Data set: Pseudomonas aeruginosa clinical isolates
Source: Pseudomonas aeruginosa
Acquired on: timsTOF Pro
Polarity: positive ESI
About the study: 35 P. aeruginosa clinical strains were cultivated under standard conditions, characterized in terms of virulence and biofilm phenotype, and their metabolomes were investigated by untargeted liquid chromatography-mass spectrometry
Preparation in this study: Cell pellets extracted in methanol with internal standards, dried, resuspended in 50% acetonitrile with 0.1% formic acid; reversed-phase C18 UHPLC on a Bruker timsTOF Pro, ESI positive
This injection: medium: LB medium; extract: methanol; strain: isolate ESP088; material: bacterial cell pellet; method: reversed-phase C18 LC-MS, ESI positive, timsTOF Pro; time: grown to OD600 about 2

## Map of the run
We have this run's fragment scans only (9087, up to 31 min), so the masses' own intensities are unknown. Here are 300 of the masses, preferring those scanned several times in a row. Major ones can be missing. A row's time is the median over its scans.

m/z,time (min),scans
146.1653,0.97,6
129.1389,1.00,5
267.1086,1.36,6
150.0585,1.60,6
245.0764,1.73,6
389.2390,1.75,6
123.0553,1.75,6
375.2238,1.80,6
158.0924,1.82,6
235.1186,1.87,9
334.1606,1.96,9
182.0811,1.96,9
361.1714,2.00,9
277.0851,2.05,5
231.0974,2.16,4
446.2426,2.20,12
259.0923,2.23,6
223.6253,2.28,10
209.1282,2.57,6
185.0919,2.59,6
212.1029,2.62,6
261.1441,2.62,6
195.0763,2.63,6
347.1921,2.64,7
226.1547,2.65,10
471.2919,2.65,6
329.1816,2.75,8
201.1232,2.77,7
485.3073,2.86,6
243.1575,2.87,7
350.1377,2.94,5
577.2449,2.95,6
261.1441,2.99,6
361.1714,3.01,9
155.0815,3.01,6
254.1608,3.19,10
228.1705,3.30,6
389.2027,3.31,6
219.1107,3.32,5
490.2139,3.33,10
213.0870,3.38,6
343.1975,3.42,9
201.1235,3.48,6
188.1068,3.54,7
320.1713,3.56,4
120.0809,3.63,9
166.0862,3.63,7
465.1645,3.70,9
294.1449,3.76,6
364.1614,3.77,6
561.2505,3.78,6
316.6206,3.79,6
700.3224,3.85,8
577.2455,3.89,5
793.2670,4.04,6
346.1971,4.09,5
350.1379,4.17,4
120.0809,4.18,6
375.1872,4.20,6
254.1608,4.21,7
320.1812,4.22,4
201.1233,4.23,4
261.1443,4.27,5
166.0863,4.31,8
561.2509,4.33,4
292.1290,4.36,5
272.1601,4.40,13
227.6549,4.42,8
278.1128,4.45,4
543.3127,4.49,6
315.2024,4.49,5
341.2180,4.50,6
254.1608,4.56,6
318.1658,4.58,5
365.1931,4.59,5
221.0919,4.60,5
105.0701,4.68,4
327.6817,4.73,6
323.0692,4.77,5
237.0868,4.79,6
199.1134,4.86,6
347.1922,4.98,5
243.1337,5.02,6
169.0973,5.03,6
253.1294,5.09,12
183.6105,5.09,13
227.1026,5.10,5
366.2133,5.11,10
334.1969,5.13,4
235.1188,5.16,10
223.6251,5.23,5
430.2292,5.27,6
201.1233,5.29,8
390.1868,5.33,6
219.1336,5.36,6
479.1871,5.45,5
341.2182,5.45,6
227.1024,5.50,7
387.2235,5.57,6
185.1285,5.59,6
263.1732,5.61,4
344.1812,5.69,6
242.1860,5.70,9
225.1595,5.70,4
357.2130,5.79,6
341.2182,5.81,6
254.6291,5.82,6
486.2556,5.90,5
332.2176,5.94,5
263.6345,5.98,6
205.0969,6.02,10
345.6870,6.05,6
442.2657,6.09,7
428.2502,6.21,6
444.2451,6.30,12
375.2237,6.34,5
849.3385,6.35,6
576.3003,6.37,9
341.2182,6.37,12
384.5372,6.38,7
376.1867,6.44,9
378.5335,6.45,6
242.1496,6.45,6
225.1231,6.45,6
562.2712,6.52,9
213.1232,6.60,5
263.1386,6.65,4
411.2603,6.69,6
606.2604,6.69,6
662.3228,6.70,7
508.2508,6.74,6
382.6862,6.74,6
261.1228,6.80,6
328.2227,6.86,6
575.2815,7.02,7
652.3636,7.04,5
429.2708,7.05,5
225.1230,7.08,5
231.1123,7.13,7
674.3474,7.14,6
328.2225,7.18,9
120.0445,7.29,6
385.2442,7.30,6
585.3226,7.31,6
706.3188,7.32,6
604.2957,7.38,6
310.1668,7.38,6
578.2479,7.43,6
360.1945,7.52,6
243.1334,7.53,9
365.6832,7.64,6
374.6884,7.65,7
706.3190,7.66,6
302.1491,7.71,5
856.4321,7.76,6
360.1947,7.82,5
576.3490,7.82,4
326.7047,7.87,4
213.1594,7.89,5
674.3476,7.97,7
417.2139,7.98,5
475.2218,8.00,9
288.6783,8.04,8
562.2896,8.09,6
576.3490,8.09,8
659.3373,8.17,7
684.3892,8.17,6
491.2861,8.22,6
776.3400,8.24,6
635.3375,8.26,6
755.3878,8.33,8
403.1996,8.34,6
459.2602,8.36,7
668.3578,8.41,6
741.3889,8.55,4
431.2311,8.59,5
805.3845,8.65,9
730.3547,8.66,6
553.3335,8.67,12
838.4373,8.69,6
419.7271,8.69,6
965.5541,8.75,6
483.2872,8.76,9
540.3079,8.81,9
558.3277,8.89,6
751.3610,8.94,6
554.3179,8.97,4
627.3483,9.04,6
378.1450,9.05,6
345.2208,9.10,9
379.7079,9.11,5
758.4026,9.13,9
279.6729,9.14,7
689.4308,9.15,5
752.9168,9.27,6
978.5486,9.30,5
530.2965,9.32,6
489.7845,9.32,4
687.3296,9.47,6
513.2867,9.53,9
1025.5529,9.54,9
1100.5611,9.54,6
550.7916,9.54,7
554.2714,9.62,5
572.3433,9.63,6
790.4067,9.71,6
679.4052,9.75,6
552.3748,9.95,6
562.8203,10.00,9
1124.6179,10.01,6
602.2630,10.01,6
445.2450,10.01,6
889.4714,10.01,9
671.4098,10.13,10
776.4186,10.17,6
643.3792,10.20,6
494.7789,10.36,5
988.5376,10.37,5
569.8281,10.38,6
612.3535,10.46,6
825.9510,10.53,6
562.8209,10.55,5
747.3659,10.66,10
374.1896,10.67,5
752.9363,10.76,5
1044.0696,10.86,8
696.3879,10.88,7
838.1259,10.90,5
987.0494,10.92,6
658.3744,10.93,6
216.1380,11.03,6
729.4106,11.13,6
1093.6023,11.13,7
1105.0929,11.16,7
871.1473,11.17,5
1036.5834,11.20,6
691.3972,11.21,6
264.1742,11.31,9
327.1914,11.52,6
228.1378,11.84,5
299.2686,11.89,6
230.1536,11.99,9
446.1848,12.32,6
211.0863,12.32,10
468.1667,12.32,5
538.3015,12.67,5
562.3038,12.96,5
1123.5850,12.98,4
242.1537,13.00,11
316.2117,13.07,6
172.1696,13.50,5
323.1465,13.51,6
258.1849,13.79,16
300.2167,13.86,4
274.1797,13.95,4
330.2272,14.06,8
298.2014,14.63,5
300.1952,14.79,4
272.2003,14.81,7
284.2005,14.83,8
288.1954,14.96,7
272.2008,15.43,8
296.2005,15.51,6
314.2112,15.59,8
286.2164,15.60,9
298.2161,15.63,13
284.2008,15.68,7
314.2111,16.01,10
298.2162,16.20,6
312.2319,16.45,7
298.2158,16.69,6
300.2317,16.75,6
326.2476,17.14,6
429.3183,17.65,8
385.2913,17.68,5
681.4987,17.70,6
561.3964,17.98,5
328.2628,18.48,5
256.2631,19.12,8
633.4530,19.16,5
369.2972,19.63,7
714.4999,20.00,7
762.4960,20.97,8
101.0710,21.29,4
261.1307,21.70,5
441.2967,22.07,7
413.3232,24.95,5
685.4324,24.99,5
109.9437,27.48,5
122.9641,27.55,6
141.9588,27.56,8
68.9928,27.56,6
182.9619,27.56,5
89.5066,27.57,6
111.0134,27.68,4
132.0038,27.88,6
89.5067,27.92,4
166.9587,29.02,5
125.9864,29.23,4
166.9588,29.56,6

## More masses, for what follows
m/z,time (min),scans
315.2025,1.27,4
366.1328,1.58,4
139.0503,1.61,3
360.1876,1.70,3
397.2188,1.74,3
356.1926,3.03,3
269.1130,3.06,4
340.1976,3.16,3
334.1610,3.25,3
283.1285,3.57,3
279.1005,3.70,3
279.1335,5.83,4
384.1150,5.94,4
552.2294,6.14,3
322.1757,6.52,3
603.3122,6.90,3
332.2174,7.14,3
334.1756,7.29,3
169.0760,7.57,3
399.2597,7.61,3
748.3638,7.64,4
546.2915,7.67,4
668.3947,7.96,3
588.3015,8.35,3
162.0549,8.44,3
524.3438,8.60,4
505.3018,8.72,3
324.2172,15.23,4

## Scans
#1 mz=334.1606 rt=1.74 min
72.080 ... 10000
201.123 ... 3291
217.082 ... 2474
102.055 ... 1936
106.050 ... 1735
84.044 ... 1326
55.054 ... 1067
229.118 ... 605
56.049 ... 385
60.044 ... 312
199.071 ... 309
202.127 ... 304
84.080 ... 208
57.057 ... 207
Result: Likely Val-Glu-Ser, CC(C)C(N)C(=O)NC(CCC(=O)O)C(=O)NC(CO)C(=O)O or a close isomer (C13H23N3O7, [M+H]+). Estimated probability 0.74.
Annotated peaks: m/z 229.118 C10H17N2O4+; m/z 217.082 C8H13N2O5+; m/z 201.123 C9H17N2O3+; m/z 106.050 C3H8NO3+; m/z 102.055 C4H8NO2+; m/z 84.044 C4H6NO+; m/z 72.080 C4H10N+; m/z 55.054 C4H7+

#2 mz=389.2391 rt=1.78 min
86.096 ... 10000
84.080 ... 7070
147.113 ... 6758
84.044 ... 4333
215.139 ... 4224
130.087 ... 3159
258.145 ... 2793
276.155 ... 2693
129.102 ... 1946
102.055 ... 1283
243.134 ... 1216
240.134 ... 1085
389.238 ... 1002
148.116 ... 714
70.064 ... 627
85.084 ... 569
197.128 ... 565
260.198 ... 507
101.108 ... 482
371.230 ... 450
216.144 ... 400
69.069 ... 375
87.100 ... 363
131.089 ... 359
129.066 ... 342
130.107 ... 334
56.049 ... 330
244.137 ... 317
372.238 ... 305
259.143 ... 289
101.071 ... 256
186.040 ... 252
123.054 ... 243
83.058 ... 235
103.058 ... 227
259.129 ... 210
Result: [M+H]+ of C17H32N4O6; a weak lead is glutamylleucyllysine, CC(C)CC(NC(=O)C(N)CCC(=O)O)C(=O)NC(CCCCN)C(=O)O or something close to it. Estimated probability 0.52. Likely class: Polypeptides.
Annotated peaks: m/z 389.238 C17H33N4O6+ (precursor); m/z 371.230 C17H31N4O5+ (loss of H2O); m/z 276.155 C11H22N3O5+; m/z 258.145 C11H20N3O4+; m/z 243.134 C11H19N2O4+; m/z 240.134 C11H18N3O3+; m/z 215.139 C10H19N2O3+; m/z 197.128 C10H17N2O2+; m/z 147.113 C6H15N2O2+; m/z 130.087 C6H12NO2+; m/z 129.102 C6H13N2O+; m/z 102.055 C4H8NO2+; m/z 101.108 C5H13N2+; m/z 86.096 C5H12N+; m/z 84.080 C5H10N+; m/z 84.044 C4H6NO+; m/z 70.064 C4H8N+
Chance of each structure for C17H32N4O6 [M+H]+: 21% glutamylleucyllysine, CC(C)CC(NC(=O)C(N)CCC(=O)O)C(=O)NC(CCCCN)C(=O)O; 9% leucylglutamyllysine, CC(C)CC(N)C(=O)NC(CCC(=O)O)C(=O)NC(CCCCN)C(=O)O; 6% glutamylisoleucyllysine, CCC(C)C(NC(=O)C(N)CCC(=O)O)C(=O)NC(CCCCN)C(=O)O; 4% IEK, CCC(C)C(N)C(=O)NC(CCC(=O)O)C(=O)NC(CCCCN)C(=O)O; 60% not listed

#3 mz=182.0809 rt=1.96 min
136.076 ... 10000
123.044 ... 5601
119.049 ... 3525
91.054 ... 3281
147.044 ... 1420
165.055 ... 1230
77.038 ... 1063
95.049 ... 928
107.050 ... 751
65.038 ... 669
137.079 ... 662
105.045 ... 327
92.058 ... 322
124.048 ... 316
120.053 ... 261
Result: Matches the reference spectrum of Tyrosine. Formula C9H11NO3, ion [M+H]+, structure c1(CC(N)C(=O)O)ccc(O)cc1. Belongs to Carboxylic acids and derivatives.
Annotated peaks: m/z 165.055 C9H9O3+ (loss of NH3); m/z 147.044 C9H7O2+ (loss of H2O + NH3); m/z 136.076 C8H10NO+ (loss of CH2O2); m/z 123.044 C7H7O2+ (loss of C2H5NO); m/z 119.049 C8H7O+ (loss of CH5NO2); m/z 107.050 C7H7O+ (loss of C2H5NO2); m/z 95.049 C6H7O+ (loss of C3H5NO2); m/z 91.054 C7H7+ (loss of C2H5NO3); m/z 77.038 C6H5+; m/z 65.038 C5H5+

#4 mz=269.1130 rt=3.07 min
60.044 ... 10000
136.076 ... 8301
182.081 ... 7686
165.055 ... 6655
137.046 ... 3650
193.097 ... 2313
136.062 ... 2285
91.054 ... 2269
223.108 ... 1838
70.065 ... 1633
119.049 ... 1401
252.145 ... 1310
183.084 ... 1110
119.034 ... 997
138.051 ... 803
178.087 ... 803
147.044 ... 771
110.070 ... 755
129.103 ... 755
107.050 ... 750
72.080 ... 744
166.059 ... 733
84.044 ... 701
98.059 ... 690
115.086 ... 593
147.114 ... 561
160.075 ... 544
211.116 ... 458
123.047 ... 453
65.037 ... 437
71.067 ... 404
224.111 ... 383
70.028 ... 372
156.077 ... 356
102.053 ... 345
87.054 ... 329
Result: Tentative: Ser-Tyr (C12H16N2O5, [M+H]+), NC(CO)C(=O)NC(Cc1ccc(O)cc1)C(=O)O, or a close isomer. Compound class: Carboxylic acids and derivatives.
Annotated peaks: m/z 223.108 C11H15N2O3+ (loss of CH2O2); m/z 182.081 C9H12NO3+ (loss of C3H5NO2); m/z 178.087 C10H12NO2+ (loss of C2H5NO3); m/z 165.055 C9H9O3+; m/z 160.075 C10H10NO+; m/z 147.044 C9H7O2+; m/z 136.076 C8H10NO+; m/z 119.049 C8H7O+; m/z 60.044 C2H6NO+

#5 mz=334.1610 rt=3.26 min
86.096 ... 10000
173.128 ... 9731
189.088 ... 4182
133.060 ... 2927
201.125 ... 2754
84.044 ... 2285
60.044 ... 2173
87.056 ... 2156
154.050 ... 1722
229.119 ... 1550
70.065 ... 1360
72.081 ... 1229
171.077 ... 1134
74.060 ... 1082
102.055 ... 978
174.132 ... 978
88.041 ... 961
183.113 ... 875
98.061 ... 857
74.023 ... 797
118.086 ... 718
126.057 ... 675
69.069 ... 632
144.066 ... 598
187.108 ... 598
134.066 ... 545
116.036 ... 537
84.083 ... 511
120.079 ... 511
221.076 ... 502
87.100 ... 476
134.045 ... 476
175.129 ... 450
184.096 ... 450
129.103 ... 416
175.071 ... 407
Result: [M+H]+ of C13H23N3O7; a weak lead is Ser-Asp-Ile, CCC(C)C(NC(=O)C(CC(=O)O)NC(=O)C(N)CO)C(=O)O or something close to it. Estimated probability 0.51. Likely class: Polypeptides.
Annotated peaks: m/z 229.119 C10H17N2O4+; m/z 221.076 C7H13N2O6+; m/z 189.088 C7H13N2O4+; m/z 187.108 C8H15N2O3+; m/z 184.096 C9H14NO3+; m/z 183.113 C9H15N2O2+; m/z 175.071 C6H11N2O4+; m/z 173.128 C8H17N2O2+; m/z 171.077 C7H11N2O3+; m/z 154.050 C7H8NO3+; m/z 144.066 C6H10NO3+; m/z 134.045 C4H8NO4+; m/z 133.060 C4H9N2O3+; m/z 129.103 C6H13N2O+; m/z 118.086 C5H12NO2+; m/z 102.055 C4H8NO2+; m/z 87.056 C3H7N2O+; m/z 86.096 C5H12N+; m/z 84.044 C4H6NO+; m/z 74.060 C3H8NO+; m/z 74.023 C2H4NO2+; m/z 72.081 C4H10N+; m/z 70.065 C4H8N+; m/z 60.044 C2H6NO+

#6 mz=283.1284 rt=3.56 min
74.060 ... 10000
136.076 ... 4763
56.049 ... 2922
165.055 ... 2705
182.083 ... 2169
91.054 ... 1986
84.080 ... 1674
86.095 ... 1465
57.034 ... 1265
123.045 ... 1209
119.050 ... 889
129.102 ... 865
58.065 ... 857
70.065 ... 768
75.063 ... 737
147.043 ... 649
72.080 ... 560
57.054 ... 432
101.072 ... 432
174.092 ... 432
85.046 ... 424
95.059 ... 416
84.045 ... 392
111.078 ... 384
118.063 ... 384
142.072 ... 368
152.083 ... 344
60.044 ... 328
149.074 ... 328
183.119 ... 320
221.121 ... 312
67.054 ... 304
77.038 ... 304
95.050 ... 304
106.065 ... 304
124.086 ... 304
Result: [M+H]+ of C13H18N2O5; a weak lead is Thr-Tyr, CC(O)C(N)C(=O)NC(Cc1ccc(O)cc1)C(=O)O or something close to it. Estimated probability 0.58. Likely class: Carboxylic acids and derivatives.
Annotated peaks: m/z 174.092 C11H12NO+; m/z 165.055 C9H9O3+; m/z 147.043 C9H7O2+; m/z 136.076 C8H10NO+; m/z 129.102 C6H13N2O+; m/z 123.045 C7H7O2+; m/z 119.050 C8H7O+; m/z 91.054 C7H7+; m/z 84.080 C5H10N+; m/z 74.060 C3H8NO+; m/z 72.080 C4H10N+; m/z 70.065 C4H8N+; m/z 58.065 C3H8N+; m/z 57.034 C3H5O+; m/z 56.049 C3H6N+

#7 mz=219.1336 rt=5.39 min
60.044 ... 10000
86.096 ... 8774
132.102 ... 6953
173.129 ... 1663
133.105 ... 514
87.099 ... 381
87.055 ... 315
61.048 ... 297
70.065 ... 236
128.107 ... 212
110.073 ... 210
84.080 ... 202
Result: [M+H]+, C9H18N2O4, CC(C)CC(NC(=O)C(N)CO)C(=O)O, Serylleucine [level 2] No standard was run, so an isomer is possible. (Carboxylic acids and derivatives).
Annotated peaks: m/z 173.129 C8H17N2O2+ (loss of CH2O2); m/z 132.102 C6H14NO2+ (loss of C3H5NO2); m/z 128.107 C7H14NO+ (loss of C2H5NO3); m/z 87.055 C3H7N2O+; m/z 86.096 C5H12N+; m/z 70.065 C4H8N+; m/z 60.044 C2H6NO+

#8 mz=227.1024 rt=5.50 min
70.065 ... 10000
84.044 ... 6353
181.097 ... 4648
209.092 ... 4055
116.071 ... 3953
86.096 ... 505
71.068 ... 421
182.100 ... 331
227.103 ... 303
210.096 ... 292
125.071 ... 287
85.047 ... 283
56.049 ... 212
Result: Neutral formula C10H14N2O4 ([M+H]+); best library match PyroGlu-Pro, SMILES O=C1CCC(C(=O)N2CCCC2C(=O)O)N1. Class: Organic acids and derivatives > Carboxylic acids and derivatives.
Annotated peaks: m/z 227.103 C10H15N2O4+ (precursor); m/z 209.092 C10H13N2O3+ (loss of H2O); m/z 181.097 C9H13N2O2+ (loss of CH2O2); m/z 125.071 C6H9N2O+; m/z 116.071 C5H10NO2+; m/z 86.096 C5H12N+; m/z 84.044 C4H6NO+ (piece *C1CCC(=O)N1); m/z 70.065 C4H8N+ pyrrolinium (proline/pyrrolidine immonium); m/z 56.049 C3H6N+

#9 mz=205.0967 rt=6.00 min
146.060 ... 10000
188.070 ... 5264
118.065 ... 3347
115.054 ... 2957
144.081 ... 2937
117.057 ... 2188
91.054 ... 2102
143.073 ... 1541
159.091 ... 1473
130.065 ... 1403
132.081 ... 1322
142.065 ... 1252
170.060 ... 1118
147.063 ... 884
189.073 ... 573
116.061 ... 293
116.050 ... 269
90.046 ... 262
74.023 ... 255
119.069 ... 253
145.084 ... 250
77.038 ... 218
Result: [M+H]+, C11H12N2O2, NC(Cc1c[nH]c2ccccc12)C(=O)O, Tryptophan [level 2]. Belongs to Indoles and derivatives.
Annotated peaks: m/z 188.070 C11H10NO2+ (loss of NH3); m/z 170.060 C11H8NO+ (loss of H2O + NH3); m/z 159.091 C10H11N2+ tryptophan immonium; m/z 146.060 C9H8NO+ (loss of C2H5NO); m/z 144.081 C10H10N+ (loss of CH3NO2); m/z 143.073 C10H9N+•; m/z 142.065 C10H8N+ (loss of CH5NO2); m/z 132.081 C9H10N+ (piece *Cc1c[nH]c2ccccc12); m/z 130.065 C9H8N+ indolylmethyl (quinolinium); m/z 118.065 C8H8N+ (piece *c1c[nH]c2ccccc12); m/z 117.057 C8H7N+•; m/z 115.054 C9H7+ (loss of C2H6N2O2); m/z 91.054 C7H7+

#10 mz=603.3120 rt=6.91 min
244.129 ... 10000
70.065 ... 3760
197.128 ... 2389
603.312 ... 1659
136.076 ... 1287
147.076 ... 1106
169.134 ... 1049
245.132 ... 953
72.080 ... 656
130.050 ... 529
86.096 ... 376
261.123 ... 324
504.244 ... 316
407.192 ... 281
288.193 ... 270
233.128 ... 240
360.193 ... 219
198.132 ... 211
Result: Likely CC(C)C(N)C(=O)N1CCCC1C(=O)NC(Cc1ccc(O)cc1)C(=O)N1CCCC1C(=O)NC(CCC(N)=O)C(=O)O or a close isomer (C29H42N6O8, [M+H]+). Estimated probability 0.78. Likely class: Polypeptides.
Annotated peaks: m/z 603.312 C29H43N6O8+ (precursor); m/z 244.129 C10H18N3O4+; m/z 197.128 C10H17N2O2+; m/z 169.134 C9H17N2O+; m/z 147.076 C5H11N2O3+; m/z 136.076 C8H10NO+; m/z 130.050 C5H8NO3+; m/z 72.080 C4H10N+; m/z 70.065 C4H8N+

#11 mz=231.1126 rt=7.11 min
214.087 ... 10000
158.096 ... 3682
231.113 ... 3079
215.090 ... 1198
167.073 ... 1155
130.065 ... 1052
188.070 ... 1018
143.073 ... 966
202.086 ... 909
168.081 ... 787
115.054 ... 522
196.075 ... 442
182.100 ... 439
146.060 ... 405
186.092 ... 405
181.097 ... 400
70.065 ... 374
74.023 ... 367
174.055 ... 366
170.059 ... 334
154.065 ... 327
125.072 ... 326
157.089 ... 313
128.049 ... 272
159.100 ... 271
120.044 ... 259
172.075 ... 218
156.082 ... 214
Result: [M+H]+ of C13H14N2O2. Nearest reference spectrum Tetrahydroharman-3-carboxylic acid, CC1NC(C(=O)O)Cc2c1[nH]c1ccccc21; the fit is partial, so an isomer is as likely. Class: Alkaloids and derivatives > Harmala alkaloids.
Annotated peaks: m/z 231.113 C13H15N2O2+ (precursor); m/z 214.087 C13H12NO2+ (loss of NH3); m/z 196.075 C13H10NO+ (loss of H2O + NH3); m/z 188.070 C11H10NO2+ (loss of C2H5N); m/z 168.081 C12H10N+ (loss of CH5NO2); m/z 158.096 C11H12N+ (loss of C2H3NO2); m/z 154.065 C11H8N+ (loss of C2H7NO2); m/z 146.060 C9H8NO+ (loss of C4H7NO); m/z 130.065 C9H8N+; m/z 74.023 C2H4NO2+

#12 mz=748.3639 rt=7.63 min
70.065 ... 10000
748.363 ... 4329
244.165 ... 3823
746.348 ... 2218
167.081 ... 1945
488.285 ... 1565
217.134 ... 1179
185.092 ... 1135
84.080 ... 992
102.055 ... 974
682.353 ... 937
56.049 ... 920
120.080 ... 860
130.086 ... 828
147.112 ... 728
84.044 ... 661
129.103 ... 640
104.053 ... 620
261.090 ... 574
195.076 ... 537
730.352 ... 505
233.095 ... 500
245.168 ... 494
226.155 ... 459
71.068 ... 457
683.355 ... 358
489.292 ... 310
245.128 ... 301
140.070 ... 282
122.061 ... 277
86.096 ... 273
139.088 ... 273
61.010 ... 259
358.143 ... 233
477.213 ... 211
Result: Likely CSCCC(NC(=O)C(N)CCC(=O)O)C(=O)N1CCCC1C(=O)NC(Cc1ccccc1)C(=O)N1CCCC1C(=O)NC(CCCCN)C(=O)O or a close isomer (C35H53N7O9S, [M+H]+). Estimated probability 0.72. Likely class: Polypeptides.
Annotated peaks: m/z 748.363 C35H54N7O9S+ (precursor); m/z 682.353 C34H48N7O8+; m/z 244.165 C11H22N3O3+; m/z 233.095 C9H17N2O3S+; m/z 226.155 C11H20N3O2+; m/z 217.134 C13H17N2O+; m/z 185.092 C8H13N2O3+; m/z 167.081 C8H11N2O2+; m/z 147.112 C6H15N2O2+; m/z 130.086 C6H12NO2+; m/z 129.103 C6H13N2O+; m/z 120.080 C8H10N+; m/z 104.053 C4H10NS+; m/z 102.055 C4H8NO2+; m/z 84.080 C5H10N+; m/z 84.044 C4H6NO+; m/z 70.065 C4H8N+; m/z 56.049 C3H6N+

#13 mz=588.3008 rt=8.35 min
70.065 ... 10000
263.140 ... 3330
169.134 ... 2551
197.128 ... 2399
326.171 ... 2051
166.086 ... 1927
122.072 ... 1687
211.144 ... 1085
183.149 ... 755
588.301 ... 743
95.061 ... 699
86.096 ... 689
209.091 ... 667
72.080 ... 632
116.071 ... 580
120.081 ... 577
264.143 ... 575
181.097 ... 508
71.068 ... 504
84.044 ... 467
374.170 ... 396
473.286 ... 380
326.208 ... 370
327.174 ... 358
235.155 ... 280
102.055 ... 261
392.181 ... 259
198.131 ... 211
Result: [M+H]+ of C29H41N5O8; a weak lead is CC(C)C(NC(=O)C1CCCN1)C(=O)NC(CCC(=O)O)C(=O)N1CCCC1C(=O)NC(Cc1ccccc1)C(=O)O or something close to it. Estimated probability 0.50.
Annotated peaks: m/z 588.301 C29H42N5O8+ (precursor); m/z 326.171 C15H24N3O5+; m/z 263.140 C14H19N2O3+; m/z 211.144 C11H19N2O2+; m/z 209.091 C10H13N2O3+; m/z 197.128 C10H17N2O2+; m/z 183.149 C10H19N2O+; m/z 181.097 C9H13N2O2+; m/z 169.134 C9H17N2O+; m/z 166.086 C9H12NO2+; m/z 122.072 C6H8N3+; m/z 120.081 C8H10N+; m/z 116.071 C5H10NO2+; m/z 95.061 C5H7N2+; m/z 86.096 C5H12N+; m/z 84.044 C4H6NO+; m/z 72.080 C4H10N+; m/z 70.065 C4H8N+

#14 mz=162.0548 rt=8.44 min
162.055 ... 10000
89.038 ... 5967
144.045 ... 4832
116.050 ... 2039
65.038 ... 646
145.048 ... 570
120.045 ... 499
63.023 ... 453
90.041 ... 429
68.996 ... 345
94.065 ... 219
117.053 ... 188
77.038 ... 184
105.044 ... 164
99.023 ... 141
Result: [M+H]+ of C9H7NO2; best candidate, uncertain: 2,4-Quinolinediol, Oc1cc(O)c2ccccc2n1. Estimated probability 0.61. Likely class: Quinolines and derivatives.
Annotated peaks: m/z 162.055 C9H8NO2+ (precursor); m/z 144.045 C9H6NO+ (loss of H2O); m/z 120.045 C7H6NO+ (loss of C2H2O); m/z 116.050 C8H6N+ (loss of CH2O2); m/z 89.038 C7H5+ (loss of C2H3NO2); m/z 65.038 C5H5+ (loss of C4H3NO2); m/z 63.023 C5H3+ (loss of C4H5NO2)
Chance of each structure for C9H7NO2 [M+H]+: 61% 2,4-Quinolinediol, Oc1cc(O)c2ccccc2n1; 4% 2,8-Quinolinediol, O=c1ccc2cccc(O)c2[nH]1; 35% not listed

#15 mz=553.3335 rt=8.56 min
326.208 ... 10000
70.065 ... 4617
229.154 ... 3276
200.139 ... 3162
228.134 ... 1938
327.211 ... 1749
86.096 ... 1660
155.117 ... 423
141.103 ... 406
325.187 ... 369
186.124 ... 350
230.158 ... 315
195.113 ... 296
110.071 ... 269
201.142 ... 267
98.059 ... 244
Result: [M+H]+ of C26H44N6O7; a weak lead is CCC(C)C(NC(=O)C(N)CC(N)=O)C(=O)N1CCCC1C(=O)N1CCCC1C(=O)NC(CC(C)C)C(=O)O or something close to it. Estimated probability 0.53. Likely class: Polypeptides.
Annotated peaks: m/z 326.208 C16H28N3O4+; m/z 228.134 C10H18N3O3+; m/z 200.139 C9H18N3O2+; m/z 155.117 C8H15N2O+; m/z 141.103 C7H13N2O+; m/z 86.096 C5H12N+; m/z 70.065 C4H8N+

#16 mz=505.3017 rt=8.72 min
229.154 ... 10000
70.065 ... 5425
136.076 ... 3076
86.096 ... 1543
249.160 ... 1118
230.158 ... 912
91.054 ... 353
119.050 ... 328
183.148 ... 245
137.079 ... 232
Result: [M+H]+ of C26H40N4O6; a weak lead is CCC(C)C(NC(=O)C1CCCN1C(=O)C(NC(=O)C(N)Cc1ccc(O)cc1)C(C)CC)C(=O)O or something close to it. Estimated probability 0.53.
Annotated peaks: m/z 249.160 C14H21N2O2+; m/z 229.154 C11H21N2O3+; m/z 136.076 C8H10NO+; m/z 86.096 C5H12N+; m/z 70.065 C4H8N+

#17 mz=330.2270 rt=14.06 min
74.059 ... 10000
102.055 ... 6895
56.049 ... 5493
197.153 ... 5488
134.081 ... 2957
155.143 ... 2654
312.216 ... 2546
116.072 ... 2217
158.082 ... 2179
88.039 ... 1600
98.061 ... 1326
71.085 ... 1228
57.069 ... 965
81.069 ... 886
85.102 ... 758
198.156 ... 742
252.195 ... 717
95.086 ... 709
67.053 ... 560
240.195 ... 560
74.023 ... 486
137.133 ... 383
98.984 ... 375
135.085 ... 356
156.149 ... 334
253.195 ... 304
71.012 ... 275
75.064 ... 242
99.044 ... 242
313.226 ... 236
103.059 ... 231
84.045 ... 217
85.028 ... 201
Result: [M+H]+ of C17H31NO5; best candidate, uncertain: methyl (2S)-4-hydroxy-2-(3-oxododecanoylamino)butanoate, CCCCCCCCCC(=O)CC(=O)NC(CCO)C(=O)OC. Estimated probability 0.61. Likely class: Carboxylic acids and derivatives.
Annotated peaks: m/z 312.216 C17H30NO4+ (loss of H2O); m/z 252.195 C15H26NO2+ (loss of C2H6O3); m/z 240.195 C14H26NO2+ (loss of C3H6O3); m/z 197.153 C12H21O2+; m/z 158.082 C7H12NO3+; m/z 155.143 C10H19O+; m/z 134.081 C5H12NO3+; m/z 116.072 C5H10NO2+; m/z 102.055 C4H8NO2+; m/z 98.061 C5H8NO+; m/z 95.086 C7H11+; m/z 88.039 C3H6NO2+; m/z 85.102 C6H13+; m/z 81.069 C6H9+; m/z 74.059 C3H8NO+; m/z 74.023 C2H4NO2+; m/z 71.085 C5H11+; m/z 67.053 C5H7+; m/z 57.069 C4H9+; m/z 56.049 C3H6N+
Chance of each structure for C17H31NO5 [M+H]+: 61% methyl (2S)-4-hydroxy-2-(3-oxododecanoylamino)butanoate, CCCCCCCCCC(=O)CC(=O)NC(CCO)C(=O)OC; 7% 4-hydroxy-2-(3-oxotridecanoylamino)butanoic acid, CCCCCCCCCCC(=O)CC(=O)NC(CCO)C(=O)O; 32% not listed

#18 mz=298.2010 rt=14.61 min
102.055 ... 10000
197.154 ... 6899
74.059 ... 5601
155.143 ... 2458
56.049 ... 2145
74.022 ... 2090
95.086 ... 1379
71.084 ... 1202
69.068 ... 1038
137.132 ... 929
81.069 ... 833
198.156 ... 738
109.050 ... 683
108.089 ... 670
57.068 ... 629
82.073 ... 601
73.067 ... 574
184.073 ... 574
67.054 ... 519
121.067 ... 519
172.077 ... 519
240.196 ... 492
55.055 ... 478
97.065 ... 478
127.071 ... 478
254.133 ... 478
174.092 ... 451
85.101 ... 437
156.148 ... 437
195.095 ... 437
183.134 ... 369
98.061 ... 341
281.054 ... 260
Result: Level 2: 3-oxo-C12 homoserine lactone | C16H27NO4 | [M+H]+ | C(CCC)CCCCCC(=O)CC(=O)NC1CCOC1=O. (Organic acids and derivatives / Carboxylic acids and derivatives).
Annotated peaks: m/z 240.196 C14H26NO2+ (loss of C2H2O2); m/z 197.154 C12H21O2+ (piece *C(=O)CC(=O)CCCCCCCCC); m/z 155.143 C10H19O+ (piece *C(=O)CCCCCCCCC); m/z 137.132 C10H17+; m/z 102.055 C4H8NO2+ (piece *NC1CCOC1=O); m/z 98.061 C5H8NO+; m/z 95.086 C7H11+; m/z 85.101 C6H13+ (piece *CCCCCC); m/z 81.069 C6H9+; m/z 74.059 C3H8NO+; m/z 67.054 C5H7+; m/z 56.049 C3H6N+; m/z 55.055 C4H7+

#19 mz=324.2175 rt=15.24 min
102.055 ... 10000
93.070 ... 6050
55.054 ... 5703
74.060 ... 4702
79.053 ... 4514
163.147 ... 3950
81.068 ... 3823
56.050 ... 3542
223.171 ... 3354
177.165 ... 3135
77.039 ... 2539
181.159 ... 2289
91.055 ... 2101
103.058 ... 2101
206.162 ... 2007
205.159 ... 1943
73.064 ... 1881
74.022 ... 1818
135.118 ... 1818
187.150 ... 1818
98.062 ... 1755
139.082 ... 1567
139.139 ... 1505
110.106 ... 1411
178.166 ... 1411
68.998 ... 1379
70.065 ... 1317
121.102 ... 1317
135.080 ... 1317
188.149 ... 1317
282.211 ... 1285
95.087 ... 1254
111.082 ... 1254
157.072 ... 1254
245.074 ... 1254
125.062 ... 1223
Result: Probably FA 14:2;O amide of homoserine lactone, C18H29NO4, as [M+H]+. Estimated probability 0.75.
Annotated peaks: m/z 205.159 C14H21O+; m/z 181.159 C12H21O+; m/z 135.080 C9H11O+; m/z 121.102 C9H13+; m/z 102.055 C4H8NO2+; m/z 93.070 C7H9+; m/z 91.055 C7H7+; m/z 79.053 C6H7+; m/z 77.039 C6H5+; m/z 74.060 C3H8NO+; m/z 73.064 C4H9O+; m/z 70.065 C4H8N+; m/z 56.050 C3H6N+; m/z 55.054 C4H7+

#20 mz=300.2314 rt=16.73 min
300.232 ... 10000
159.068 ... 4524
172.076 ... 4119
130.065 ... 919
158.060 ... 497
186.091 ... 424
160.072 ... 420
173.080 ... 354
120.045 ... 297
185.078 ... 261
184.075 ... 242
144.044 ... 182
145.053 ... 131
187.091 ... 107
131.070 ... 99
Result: [M+H]+ of C20H29NO; a weak lead is 2-Undecyl-4(1H)-quinolinone, CCCCCCCCCCCc1cc(=O)c2ccccc2[nH]1 or something close to it. Estimated probability 0.58. Likely class: Quinolines and derivatives.
Annotated peaks: m/z 300.232 C20H30NO+ (precursor); m/z 186.091 C12H12NO+; m/z 172.076 C11H10NO+; m/z 159.068 C10H9NO+•; m/z 158.060 C10H8NO+; m/z 144.044 C9H6NO+; m/z 130.065 C9H8N+; m/z 120.045 C7H6NO+

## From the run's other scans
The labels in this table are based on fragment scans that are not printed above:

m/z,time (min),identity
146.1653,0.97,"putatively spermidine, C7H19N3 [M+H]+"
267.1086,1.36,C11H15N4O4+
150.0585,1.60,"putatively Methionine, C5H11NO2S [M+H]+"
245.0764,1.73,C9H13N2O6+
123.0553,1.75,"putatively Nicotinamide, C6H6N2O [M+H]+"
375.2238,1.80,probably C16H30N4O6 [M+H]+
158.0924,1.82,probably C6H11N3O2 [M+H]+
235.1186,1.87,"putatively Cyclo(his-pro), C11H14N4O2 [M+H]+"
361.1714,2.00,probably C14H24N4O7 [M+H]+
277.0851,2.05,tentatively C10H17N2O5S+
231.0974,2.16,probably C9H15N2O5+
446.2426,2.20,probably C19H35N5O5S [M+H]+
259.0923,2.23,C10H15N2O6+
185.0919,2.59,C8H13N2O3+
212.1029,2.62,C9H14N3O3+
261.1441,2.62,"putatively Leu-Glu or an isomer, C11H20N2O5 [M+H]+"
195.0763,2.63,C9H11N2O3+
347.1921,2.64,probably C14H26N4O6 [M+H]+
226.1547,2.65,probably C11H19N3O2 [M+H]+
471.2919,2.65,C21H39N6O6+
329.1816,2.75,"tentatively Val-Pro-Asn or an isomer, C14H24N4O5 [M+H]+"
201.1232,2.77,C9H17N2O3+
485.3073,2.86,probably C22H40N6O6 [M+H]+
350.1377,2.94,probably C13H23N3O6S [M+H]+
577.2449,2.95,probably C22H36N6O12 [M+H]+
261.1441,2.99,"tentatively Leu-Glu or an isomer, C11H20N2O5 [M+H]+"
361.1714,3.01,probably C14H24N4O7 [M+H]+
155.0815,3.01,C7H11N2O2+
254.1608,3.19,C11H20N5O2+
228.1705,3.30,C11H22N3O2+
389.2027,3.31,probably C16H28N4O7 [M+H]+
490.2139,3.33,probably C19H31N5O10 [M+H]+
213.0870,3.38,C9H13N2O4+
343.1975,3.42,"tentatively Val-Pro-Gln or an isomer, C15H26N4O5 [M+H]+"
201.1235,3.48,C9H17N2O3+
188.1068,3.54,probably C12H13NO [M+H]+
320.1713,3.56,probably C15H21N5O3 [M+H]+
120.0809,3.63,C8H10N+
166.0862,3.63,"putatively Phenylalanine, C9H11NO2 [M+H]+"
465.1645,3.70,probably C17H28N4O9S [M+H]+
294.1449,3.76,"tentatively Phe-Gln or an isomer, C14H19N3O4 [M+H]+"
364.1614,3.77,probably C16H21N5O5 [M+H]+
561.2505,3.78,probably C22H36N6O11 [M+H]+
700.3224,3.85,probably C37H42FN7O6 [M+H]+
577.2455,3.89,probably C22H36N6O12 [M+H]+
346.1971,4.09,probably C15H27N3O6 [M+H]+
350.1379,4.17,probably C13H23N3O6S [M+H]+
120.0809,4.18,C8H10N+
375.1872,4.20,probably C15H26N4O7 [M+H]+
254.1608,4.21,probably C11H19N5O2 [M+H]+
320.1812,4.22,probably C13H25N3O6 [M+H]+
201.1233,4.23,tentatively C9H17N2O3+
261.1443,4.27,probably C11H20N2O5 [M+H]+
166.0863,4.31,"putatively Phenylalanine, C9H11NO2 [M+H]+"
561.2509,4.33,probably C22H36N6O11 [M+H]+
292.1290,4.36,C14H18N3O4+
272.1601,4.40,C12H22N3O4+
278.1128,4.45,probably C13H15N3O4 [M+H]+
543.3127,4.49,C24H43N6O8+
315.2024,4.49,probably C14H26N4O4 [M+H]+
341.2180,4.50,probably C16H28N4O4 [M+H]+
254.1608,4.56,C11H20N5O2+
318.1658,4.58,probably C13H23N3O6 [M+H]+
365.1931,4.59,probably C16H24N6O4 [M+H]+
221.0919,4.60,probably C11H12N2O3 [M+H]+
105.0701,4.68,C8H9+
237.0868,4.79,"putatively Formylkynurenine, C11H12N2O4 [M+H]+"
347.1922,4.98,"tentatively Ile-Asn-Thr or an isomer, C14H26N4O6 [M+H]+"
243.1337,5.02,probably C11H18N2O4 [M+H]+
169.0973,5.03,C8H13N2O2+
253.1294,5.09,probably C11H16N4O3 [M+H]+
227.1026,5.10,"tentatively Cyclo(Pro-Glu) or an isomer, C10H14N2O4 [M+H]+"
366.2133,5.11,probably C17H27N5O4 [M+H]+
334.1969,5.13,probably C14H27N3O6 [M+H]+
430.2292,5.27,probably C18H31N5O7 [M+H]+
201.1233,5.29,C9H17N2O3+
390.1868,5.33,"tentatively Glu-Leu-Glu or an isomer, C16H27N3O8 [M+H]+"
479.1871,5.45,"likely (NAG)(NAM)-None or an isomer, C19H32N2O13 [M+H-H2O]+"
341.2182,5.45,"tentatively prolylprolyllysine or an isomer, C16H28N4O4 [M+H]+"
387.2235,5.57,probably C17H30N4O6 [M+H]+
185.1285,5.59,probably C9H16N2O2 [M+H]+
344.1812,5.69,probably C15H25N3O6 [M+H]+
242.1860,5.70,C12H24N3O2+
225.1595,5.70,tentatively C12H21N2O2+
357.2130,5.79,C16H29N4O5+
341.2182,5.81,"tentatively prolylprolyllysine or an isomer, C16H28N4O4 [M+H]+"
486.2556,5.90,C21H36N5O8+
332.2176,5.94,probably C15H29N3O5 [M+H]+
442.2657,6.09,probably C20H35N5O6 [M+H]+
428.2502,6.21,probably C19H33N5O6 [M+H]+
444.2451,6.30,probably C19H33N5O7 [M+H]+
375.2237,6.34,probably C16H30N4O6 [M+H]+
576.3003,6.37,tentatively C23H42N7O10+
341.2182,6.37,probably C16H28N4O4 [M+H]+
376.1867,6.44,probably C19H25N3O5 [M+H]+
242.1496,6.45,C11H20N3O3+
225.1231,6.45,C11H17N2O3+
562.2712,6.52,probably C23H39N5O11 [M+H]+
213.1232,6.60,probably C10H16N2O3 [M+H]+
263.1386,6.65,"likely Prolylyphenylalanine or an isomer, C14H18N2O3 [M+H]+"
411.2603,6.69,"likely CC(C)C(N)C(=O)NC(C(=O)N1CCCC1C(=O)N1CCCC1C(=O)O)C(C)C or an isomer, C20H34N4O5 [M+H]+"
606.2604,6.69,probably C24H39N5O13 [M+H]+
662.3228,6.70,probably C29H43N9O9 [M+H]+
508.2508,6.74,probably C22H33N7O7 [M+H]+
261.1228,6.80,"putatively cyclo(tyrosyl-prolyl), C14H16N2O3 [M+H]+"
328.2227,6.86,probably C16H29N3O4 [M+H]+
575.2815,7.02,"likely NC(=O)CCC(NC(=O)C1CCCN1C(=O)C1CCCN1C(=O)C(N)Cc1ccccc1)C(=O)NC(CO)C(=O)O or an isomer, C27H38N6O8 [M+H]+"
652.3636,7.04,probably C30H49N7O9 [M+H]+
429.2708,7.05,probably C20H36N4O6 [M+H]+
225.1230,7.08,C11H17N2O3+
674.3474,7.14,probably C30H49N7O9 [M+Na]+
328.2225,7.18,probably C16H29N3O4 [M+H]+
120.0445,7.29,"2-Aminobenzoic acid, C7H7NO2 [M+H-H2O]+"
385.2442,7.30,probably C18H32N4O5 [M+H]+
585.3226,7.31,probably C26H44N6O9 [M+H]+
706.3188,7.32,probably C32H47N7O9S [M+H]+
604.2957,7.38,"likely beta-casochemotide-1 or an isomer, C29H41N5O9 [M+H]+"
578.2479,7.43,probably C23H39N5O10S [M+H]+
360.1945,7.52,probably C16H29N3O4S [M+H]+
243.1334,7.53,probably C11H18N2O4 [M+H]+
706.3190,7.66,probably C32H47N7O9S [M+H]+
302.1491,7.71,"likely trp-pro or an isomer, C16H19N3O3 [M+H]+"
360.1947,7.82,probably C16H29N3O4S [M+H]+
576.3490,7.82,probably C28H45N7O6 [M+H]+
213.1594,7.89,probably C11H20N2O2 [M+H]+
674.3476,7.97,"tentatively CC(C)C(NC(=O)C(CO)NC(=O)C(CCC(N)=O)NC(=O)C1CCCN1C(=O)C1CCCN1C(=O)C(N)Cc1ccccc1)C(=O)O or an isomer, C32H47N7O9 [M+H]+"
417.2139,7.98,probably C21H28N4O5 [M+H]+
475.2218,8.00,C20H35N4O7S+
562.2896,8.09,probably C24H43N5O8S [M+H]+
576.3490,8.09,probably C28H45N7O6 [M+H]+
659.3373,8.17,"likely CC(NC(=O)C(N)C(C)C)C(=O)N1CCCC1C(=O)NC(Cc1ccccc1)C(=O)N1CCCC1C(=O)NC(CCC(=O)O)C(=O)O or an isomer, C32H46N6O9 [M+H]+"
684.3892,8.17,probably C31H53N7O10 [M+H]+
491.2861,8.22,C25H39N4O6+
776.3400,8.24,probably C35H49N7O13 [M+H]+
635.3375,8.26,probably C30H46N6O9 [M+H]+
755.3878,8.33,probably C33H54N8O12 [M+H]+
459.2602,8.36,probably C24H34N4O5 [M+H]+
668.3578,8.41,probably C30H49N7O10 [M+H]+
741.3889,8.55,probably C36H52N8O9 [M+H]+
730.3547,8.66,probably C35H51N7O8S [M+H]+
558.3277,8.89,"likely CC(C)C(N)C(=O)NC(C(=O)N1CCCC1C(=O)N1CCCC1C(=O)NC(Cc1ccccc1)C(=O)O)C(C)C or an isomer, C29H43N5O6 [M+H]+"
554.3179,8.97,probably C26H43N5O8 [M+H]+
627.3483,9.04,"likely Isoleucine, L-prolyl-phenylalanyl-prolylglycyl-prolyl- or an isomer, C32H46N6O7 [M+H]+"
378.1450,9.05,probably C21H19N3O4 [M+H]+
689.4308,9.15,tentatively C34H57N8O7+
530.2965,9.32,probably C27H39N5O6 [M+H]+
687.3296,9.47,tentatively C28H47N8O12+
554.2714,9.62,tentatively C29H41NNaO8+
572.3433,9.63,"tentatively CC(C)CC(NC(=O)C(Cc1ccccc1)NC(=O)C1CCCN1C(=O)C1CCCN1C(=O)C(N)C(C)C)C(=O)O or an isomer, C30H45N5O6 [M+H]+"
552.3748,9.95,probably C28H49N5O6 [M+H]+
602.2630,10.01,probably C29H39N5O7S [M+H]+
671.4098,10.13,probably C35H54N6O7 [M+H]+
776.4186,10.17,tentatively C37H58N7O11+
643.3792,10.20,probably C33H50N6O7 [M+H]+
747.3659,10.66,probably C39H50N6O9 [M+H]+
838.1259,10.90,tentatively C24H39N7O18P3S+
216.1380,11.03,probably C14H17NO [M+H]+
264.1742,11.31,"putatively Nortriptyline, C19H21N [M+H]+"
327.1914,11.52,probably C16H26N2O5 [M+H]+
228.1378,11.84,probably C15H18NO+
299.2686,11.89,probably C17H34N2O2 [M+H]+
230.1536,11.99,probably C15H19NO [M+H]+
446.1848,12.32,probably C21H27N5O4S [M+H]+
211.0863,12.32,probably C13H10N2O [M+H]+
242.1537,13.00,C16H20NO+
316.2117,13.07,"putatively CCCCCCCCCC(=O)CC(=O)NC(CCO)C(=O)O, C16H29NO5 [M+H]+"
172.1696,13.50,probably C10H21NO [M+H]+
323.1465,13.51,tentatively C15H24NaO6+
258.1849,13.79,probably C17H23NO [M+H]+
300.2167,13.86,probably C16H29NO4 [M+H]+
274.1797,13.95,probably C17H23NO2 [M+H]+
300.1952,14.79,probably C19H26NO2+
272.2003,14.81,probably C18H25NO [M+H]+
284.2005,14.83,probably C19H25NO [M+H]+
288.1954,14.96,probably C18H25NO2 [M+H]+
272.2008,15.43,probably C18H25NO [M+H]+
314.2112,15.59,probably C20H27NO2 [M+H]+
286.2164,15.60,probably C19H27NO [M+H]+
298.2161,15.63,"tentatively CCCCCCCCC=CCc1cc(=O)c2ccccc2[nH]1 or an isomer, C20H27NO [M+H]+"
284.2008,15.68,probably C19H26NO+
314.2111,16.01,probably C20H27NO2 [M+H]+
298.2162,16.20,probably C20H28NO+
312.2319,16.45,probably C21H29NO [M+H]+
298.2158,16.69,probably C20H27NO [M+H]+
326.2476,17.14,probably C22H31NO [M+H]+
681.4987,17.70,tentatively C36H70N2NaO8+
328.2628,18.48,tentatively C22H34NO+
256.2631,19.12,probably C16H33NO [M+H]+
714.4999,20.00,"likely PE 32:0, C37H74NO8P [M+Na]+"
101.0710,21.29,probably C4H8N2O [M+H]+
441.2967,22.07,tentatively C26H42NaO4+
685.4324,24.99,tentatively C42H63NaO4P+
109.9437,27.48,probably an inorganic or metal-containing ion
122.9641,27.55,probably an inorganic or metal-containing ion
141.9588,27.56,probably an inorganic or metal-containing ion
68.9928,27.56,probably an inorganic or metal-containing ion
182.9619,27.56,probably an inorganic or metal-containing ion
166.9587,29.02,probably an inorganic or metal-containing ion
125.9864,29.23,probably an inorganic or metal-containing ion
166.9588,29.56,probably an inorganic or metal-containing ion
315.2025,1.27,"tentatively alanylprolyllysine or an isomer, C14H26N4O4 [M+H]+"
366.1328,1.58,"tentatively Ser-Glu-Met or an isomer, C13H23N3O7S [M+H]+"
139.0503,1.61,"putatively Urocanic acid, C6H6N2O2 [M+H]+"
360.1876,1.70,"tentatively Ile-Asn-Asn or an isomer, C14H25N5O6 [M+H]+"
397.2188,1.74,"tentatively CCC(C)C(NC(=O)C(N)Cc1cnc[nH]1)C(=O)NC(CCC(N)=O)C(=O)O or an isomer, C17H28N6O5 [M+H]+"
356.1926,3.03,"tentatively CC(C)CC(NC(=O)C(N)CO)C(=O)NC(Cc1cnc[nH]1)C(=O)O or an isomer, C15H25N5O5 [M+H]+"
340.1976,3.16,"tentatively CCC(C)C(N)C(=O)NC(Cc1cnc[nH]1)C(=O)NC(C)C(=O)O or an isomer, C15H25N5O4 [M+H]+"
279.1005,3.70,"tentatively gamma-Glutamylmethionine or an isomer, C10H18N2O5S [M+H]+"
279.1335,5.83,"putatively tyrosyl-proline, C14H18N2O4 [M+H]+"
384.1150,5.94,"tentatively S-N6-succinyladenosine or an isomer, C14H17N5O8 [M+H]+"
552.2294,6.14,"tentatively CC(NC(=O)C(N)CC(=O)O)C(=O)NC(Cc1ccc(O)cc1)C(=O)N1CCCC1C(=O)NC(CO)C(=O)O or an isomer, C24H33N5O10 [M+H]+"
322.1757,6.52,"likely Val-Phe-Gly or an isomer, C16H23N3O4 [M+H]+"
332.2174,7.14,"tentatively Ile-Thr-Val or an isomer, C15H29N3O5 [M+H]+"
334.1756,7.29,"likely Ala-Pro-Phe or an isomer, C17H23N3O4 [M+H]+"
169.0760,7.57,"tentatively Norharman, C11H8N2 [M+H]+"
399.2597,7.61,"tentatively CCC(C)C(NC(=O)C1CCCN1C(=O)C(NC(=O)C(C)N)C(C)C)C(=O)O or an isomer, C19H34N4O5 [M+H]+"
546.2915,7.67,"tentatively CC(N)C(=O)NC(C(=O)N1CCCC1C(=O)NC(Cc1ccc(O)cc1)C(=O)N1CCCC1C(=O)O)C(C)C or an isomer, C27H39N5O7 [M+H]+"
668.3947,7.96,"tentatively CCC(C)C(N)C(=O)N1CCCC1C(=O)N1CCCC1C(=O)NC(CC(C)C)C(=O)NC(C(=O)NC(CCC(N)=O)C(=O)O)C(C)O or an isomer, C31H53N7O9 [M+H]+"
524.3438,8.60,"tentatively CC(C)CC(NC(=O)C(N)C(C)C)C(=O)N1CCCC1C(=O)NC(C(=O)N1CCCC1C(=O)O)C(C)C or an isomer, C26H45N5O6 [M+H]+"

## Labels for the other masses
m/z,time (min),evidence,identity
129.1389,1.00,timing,probably [M+H-NH3]+ of the molecule that gives 146.1653 (putatively spermidine)
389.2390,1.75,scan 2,"tentatively glutamylleucyllysine or an isomer, C17H32N4O6 [M+H]+"
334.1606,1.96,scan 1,"likely Val-Glu-Ser or an isomer, C13H23N3O7 [M+H]+"
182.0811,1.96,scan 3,"putatively Tyrosine, C9H11NO3 [M+H]+"
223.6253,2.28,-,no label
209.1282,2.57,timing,probably [M+H-NH3]+ of the molecule that gives 226.1547 (C11H19N3O2)
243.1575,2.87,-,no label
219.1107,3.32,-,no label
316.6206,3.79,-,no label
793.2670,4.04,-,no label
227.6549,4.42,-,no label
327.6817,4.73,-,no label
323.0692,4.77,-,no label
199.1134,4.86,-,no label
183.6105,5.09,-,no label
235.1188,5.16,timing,probably [M+H-H2O]+ of the molecule that gives 253.1294 (C11H16N4O3)
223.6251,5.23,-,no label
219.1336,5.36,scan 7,"putatively Serylleucine or an isomer, C9H18N2O4 [M+H]+"
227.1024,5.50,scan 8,"putatively PyroGlu-Pro, C10H14N2O4 [M+H]+"
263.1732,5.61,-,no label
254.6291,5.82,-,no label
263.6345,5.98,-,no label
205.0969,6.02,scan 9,"putatively Tryptophan, C11H12N2O2 [M+H]+"
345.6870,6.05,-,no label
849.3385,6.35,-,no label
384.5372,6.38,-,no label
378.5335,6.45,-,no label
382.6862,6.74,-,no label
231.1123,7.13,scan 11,"tentatively Tetrahydroharman-3-carboxylic acid or an isomer, C13H14N2O2 [M+H]+"
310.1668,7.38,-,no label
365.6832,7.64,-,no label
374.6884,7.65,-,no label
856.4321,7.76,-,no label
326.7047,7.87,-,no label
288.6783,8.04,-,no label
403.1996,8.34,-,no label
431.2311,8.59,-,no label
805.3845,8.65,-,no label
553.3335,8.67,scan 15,"tentatively CCC(C)C(NC(=O)C(N)CC(N)=O)C(=O)N1CCCC1C(=O)N1CCCC1C(=O)NC(CC(C)C)C(=O)O or an isomer, C26H44N6O7 [M+H]+"
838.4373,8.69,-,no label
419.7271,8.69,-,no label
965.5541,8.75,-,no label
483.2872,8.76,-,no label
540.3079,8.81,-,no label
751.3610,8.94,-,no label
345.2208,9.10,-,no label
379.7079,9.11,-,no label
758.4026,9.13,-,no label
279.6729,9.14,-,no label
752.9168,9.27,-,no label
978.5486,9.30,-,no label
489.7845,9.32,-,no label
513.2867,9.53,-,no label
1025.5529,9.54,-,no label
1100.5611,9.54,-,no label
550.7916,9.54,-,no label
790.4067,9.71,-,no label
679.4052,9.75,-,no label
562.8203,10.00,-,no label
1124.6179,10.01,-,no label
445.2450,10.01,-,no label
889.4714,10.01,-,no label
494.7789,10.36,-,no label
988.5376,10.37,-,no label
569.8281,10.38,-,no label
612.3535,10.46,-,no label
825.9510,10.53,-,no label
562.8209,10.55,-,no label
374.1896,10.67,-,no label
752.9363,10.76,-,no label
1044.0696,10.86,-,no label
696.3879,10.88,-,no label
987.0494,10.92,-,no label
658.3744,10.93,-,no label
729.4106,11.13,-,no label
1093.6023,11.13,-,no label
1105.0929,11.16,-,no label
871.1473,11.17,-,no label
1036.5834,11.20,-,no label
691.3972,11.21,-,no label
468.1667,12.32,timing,probably [M+Na]+ of the molecule that gives 446.1848 (C21H27N5O4S)
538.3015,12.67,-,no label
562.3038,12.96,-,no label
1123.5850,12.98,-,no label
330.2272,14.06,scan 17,"tentatively methyl (2S)-4-hydroxy-2-(3-oxododecanoylamino)butanoate, C17H31NO5 [M+H]+"
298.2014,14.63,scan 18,"putatively 3-oxo-C12 homoserine lactone, C16H27NO4 [M+H]+"
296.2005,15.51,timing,probably [M+H-H2O]+ of the molecule that gives 314.2112 (C20H27NO2)
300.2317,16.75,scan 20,"tentatively 2-Undecyl-4(1H)-quinolinone or an isomer, C20H29NO [M+H]+"
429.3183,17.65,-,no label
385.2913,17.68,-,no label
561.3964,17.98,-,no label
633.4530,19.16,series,"probably an ethoxylated polymer, one of a series 44.026 Da apart in neutral mass"
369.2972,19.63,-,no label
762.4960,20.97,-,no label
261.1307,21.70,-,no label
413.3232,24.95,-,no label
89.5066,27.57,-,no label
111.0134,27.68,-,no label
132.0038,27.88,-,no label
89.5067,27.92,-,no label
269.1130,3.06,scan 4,"tentatively Ser-Tyr or an isomer, C12H16N2O5 [M+H]+"
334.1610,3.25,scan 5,"tentatively Ser-Asp-Ile or an isomer, C13H23N3O7 [M+H]+"
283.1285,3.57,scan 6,"tentatively Thr-Tyr or an isomer, C13H18N2O5 [M+H]+"
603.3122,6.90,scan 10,"likely CC(C)C(N)C(=O)N1CCCC1C(=O)NC(Cc1ccc(O)cc1)C(=O)N1CCCC1C(=O)NC(CCC(N)=O)C(=O)O or an isomer, C29H42N6O8 [M+H]+"
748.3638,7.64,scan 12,"likely CSCCC(NC(=O)C(N)CCC(=O)O)C(=O)N1CCCC1C(=O)NC(Cc1ccccc1)C(=O)N1CCCC1C(=O)NC(CCCCN)C(=O)O or an isomer, C35H53N7O9S [M+H]+"
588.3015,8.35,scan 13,"tentatively CC(C)C(NC(=O)C1CCCN1)C(=O)NC(CCC(=O)O)C(=O)N1CCCC1C(=O)NC(Cc1ccccc1)C(=O)O or an isomer, C29H41N5O8 [M+H]+"
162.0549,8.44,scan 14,"tentatively 2,4-Quinolinediol, C9H7NO2 [M+H]+"
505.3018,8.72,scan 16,"tentatively CCC(C)C(NC(=O)C1CCCN1C(=O)C(NC(=O)C(N)Cc1ccc(O)cc1)C(C)CC)C(=O)O or an isomer, C26H40N4O6 [M+H]+"
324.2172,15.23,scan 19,"likely FA 14:2;O amide of homoserine lactone, C18H29NO4 [M+H]+"

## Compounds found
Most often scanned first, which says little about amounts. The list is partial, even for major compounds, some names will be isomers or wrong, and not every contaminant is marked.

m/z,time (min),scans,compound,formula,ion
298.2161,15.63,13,tentatively CCCCCCCCC=CCc1cc(=O)c2ccccc2[nH]1 or an isomer,C20H27NO,[M+H]+
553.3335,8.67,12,tentatively CCC(C)C(NC(=O)C(N)CC(N)=O)C(=O)N1CCCC1C(=O)N1CCCC1C(=O)NC(CC(C)C)C(=O)O or an isomer,C26H44N6O7,[M+H]+
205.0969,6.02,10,putatively Tryptophan,C11H12N2O2,[M+H]+
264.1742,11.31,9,putatively Nortriptyline,C19H21N,[M+H]+
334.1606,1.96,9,likely Val-Glu-Ser or an isomer,C13H23N3O7,[M+H]+
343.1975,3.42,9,tentatively Val-Pro-Gln or an isomer,C15H26N4O5,[M+H]+
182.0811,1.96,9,putatively Tyrosine,C9H11NO3,[M+H]+
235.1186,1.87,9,putatively Cyclo(his-pro),C11H14N4O2,[M+H]+
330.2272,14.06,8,tentatively methyl (2S)-4-hydroxy-2-(3-oxododecanoylamino)butanoate,C17H31NO5,[M+H]+
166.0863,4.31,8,putatively Phenylalanine,C9H11NO2,[M+H]+
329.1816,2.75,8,tentatively Val-Pro-Asn or an isomer,C14H24N4O5,[M+H]+
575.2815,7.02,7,likely NC(=O)CCC(NC(=O)C1CCCN1C(=O)C1CCCN1C(=O)C(N)Cc1ccccc1)C(=O)NC(CO)C(=O)O or an isomer,C27H38N6O8,[M+H]+
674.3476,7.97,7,tentatively CC(C)C(NC(=O)C(CO)NC(=O)C(CCC(N)=O)NC(=O)C1CCCN1C(=O)C1CCCN1C(=O)C(N)Cc1ccccc1)C(=O)O or an isomer,C32H47N7O9,[M+H]+
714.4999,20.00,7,likely PE 32:0,C37H74NO8P,[M+Na]+
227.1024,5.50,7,putatively PyroGlu-Pro,C10H14N2O4,[M+H]+
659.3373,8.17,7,likely CC(NC(=O)C(N)C(C)C)C(=O)N1CCCC1C(=O)NC(Cc1ccccc1)C(=O)N1CCCC1C(=O)NC(CCC(=O)O)C(=O)O or an isomer,C32H46N6O9,[M+H]+
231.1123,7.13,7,tentatively Tetrahydroharman-3-carboxylic acid or an isomer,C13H14N2O2,[M+H]+
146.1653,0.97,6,putatively spermidine,C7H19N3,[M+H]+
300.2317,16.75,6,tentatively 2-Undecyl-4(1H)-quinolinone or an isomer,C20H29NO,[M+H]+
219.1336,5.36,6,putatively Serylleucine or an isomer,C9H18N2O4,[M+H]+
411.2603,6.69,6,likely CC(C)C(N)C(=O)NC(C(=O)N1CCCC1C(=O)N1CCCC1C(=O)O)C(C)C or an isomer,C20H34N4O5,[M+H]+
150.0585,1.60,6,putatively Methionine,C5H11NO2S,[M+H]+
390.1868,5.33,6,tentatively Glu-Leu-Glu or an isomer,C16H27N3O8,[M+H]+
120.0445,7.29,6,2-Aminobenzoic acid,C7H7NO2,[M+H-H2O]+
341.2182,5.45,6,tentatively prolylprolyllysine or an isomer,C16H28N4O4,[M+H]+
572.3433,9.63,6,tentatively CC(C)CC(NC(=O)C(Cc1ccccc1)NC(=O)C1CCCN1C(=O)C1CCCN1C(=O)C(N)C(C)C)C(=O)O or an isomer,C30H45N5O6,[M+H]+
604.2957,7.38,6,likely beta-casochemotide-1 or an isomer,C29H41N5O9,[M+H]+
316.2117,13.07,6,putatively CCCCCCCCCC(=O)CC(=O)NC(CCO)C(=O)O,C16H29NO5,[M+H]+
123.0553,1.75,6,putatively Nicotinamide,C6H6N2O,[M+H]+
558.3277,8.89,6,likely CC(C)C(N)C(=O)NC(C(=O)N1CCCC1C(=O)N1CCCC1C(=O)NC(Cc1ccccc1)C(=O)O)C(C)C or an isomer,C29H43N5O6,[M+H]+
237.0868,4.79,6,putatively Formylkynurenine,C11H12N2O4,[M+H]+
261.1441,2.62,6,putatively Leu-Glu or an isomer,C11H20N2O5,[M+H]+
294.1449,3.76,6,tentatively Phe-Gln or an isomer,C14H19N3O4,[M+H]+
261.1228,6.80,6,putatively cyclo(tyrosyl-prolyl),C14H16N2O3,[M+H]+
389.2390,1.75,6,tentatively glutamylleucyllysine or an isomer,C17H32N4O6,[M+H]+
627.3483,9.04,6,"likely Isoleucine, L-prolyl-phenylalanyl-prolylglycyl-prolyl- or an isomer",C32H46N6O7,[M+H]+
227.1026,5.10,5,tentatively Cyclo(Pro-Glu) or an isomer,C10H14N2O4,[M+H]+
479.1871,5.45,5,likely (NAG)(NAM)-None or an isomer,C19H32N2O13,[M+H-H2O]+
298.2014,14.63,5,putatively 3-oxo-C12 homoserine lactone,C16H27NO4,[M+H]+
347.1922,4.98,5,tentatively Ile-Asn-Thr or an isomer,C14H26N4O6,[M+H]+
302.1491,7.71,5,likely trp-pro or an isomer,C16H19N3O3,[M+H]+
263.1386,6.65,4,likely Prolylyphenylalanine or an isomer,C14H18N2O3,[M+H]+
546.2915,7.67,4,tentatively CC(N)C(=O)NC(C(=O)N1CCCC1C(=O)NC(Cc1ccc(O)cc1)C(=O)N1CCCC1C(=O)O)C(C)C or an isomer,C27H39N5O7,[M+H]+
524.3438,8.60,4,tentatively CC(C)CC(NC(=O)C(N)C(C)C)C(=O)N1CCCC1C(=O)NC(C(=O)N1CCCC1C(=O)O)C(C)C or an isomer,C26H45N5O6,[M+H]+
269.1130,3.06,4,tentatively Ser-Tyr or an isomer,C12H16N2O5,[M+H]+
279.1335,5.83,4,putatively tyrosyl-proline,C14H18N2O4,[M+H]+
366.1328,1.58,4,tentatively Ser-Glu-Met or an isomer,C13H23N3O7S,[M+H]+
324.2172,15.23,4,likely FA 14:2;O amide of homoserine lactone,C18H29NO4,[M+H]+
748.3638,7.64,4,likely CSCCC(NC(=O)C(N)CCC(=O)O)C(=O)N1CCCC1C(=O)NC(Cc1ccccc1)C(=O)N1CCCC1C(=O)NC(CCCCN)C(=O)O or an isomer,C35H53N7O9S,[M+H]+
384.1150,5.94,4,tentatively S-N6-succinyladenosine or an isomer,C14H17N5O8,[M+H]+
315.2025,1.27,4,tentatively alanylprolyllysine or an isomer,C14H26N4O4,[M+H]+
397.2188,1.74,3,tentatively CCC(C)C(NC(=O)C(N)Cc1cnc[nH]1)C(=O)NC(CCC(N)=O)C(=O)O or an isomer,C17H28N6O5,[M+H]+
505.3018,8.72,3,tentatively CCC(C)C(NC(=O)C1CCCN1C(=O)C(NC(=O)C(N)Cc1ccc(O)cc1)C(C)CC)C(=O)O or an isomer,C26H40N4O6,[M+H]+
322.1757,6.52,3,likely Val-Phe-Gly or an isomer,C16H23N3O4,[M+H]+
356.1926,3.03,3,tentatively CC(C)CC(NC(=O)C(N)CO)C(=O)NC(Cc1cnc[nH]1)C(=O)O or an isomer,C15H25N5O5,[M+H]+
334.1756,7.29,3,likely Ala-Pro-Phe or an isomer,C17H23N3O4,[M+H]+
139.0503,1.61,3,putatively Urocanic acid,C6H6N2O2,[M+H]+
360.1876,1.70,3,tentatively Ile-Asn-Asn or an isomer,C14H25N5O6,[M+H]+
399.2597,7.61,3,tentatively CCC(C)C(NC(=O)C1CCCN1C(=O)C(NC(=O)C(C)N)C(C)C)C(=O)O or an isomer,C19H34N4O5,[M+H]+
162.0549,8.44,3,"tentatively 2,4-Quinolinediol",C9H7NO2,[M+H]+
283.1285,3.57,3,tentatively Thr-Tyr or an isomer,C13H18N2O5,[M+H]+
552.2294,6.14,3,tentatively CC(NC(=O)C(N)CC(=O)O)C(=O)NC(Cc1ccc(O)cc1)C(=O)N1CCCC1C(=O)NC(CO)C(=O)O or an isomer,C24H33N5O10,[M+H]+
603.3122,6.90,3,likely CC(C)C(N)C(=O)N1CCCC1C(=O)NC(Cc1ccc(O)cc1)C(=O)N1CCCC1C(=O)NC(CCC(N)=O)C(=O)O or an isomer,C29H42N6O8,[M+H]+
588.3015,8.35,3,tentatively CC(C)C(NC(=O)C1CCCN1)C(=O)NC(CCC(=O)O)C(=O)N1CCCC1C(=O)NC(Cc1ccccc1)C(=O)O or an isomer,C29H41N5O8,[M+H]+
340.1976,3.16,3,tentatively CCC(C)C(N)C(=O)NC(Cc1cnc[nH]1)C(=O)NC(C)C(=O)O or an isomer,C15H25N5O4,[M+H]+
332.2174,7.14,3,tentatively Ile-Thr-Val or an isomer,C15H29N3O5,[M+H]+
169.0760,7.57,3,tentatively Norharman,C11H8N2,[M+H]+
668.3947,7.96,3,tentatively CCC(C)C(N)C(=O)N1CCCC1C(=O)N1CCCC1C(=O)NC(CC(C)C)C(=O)NC(C(=O)NC(CCC(N)=O)C(=O)O)C(C)O or an isomer,C31H53N7O9,[M+H]+
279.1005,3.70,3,tentatively gamma-Glutamylmethionine or an isomer,C10H18N2O5S,[M+H]+
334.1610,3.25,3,tentatively Ser-Asp-Ile or an isomer,C13H23N3O7,[M+H]+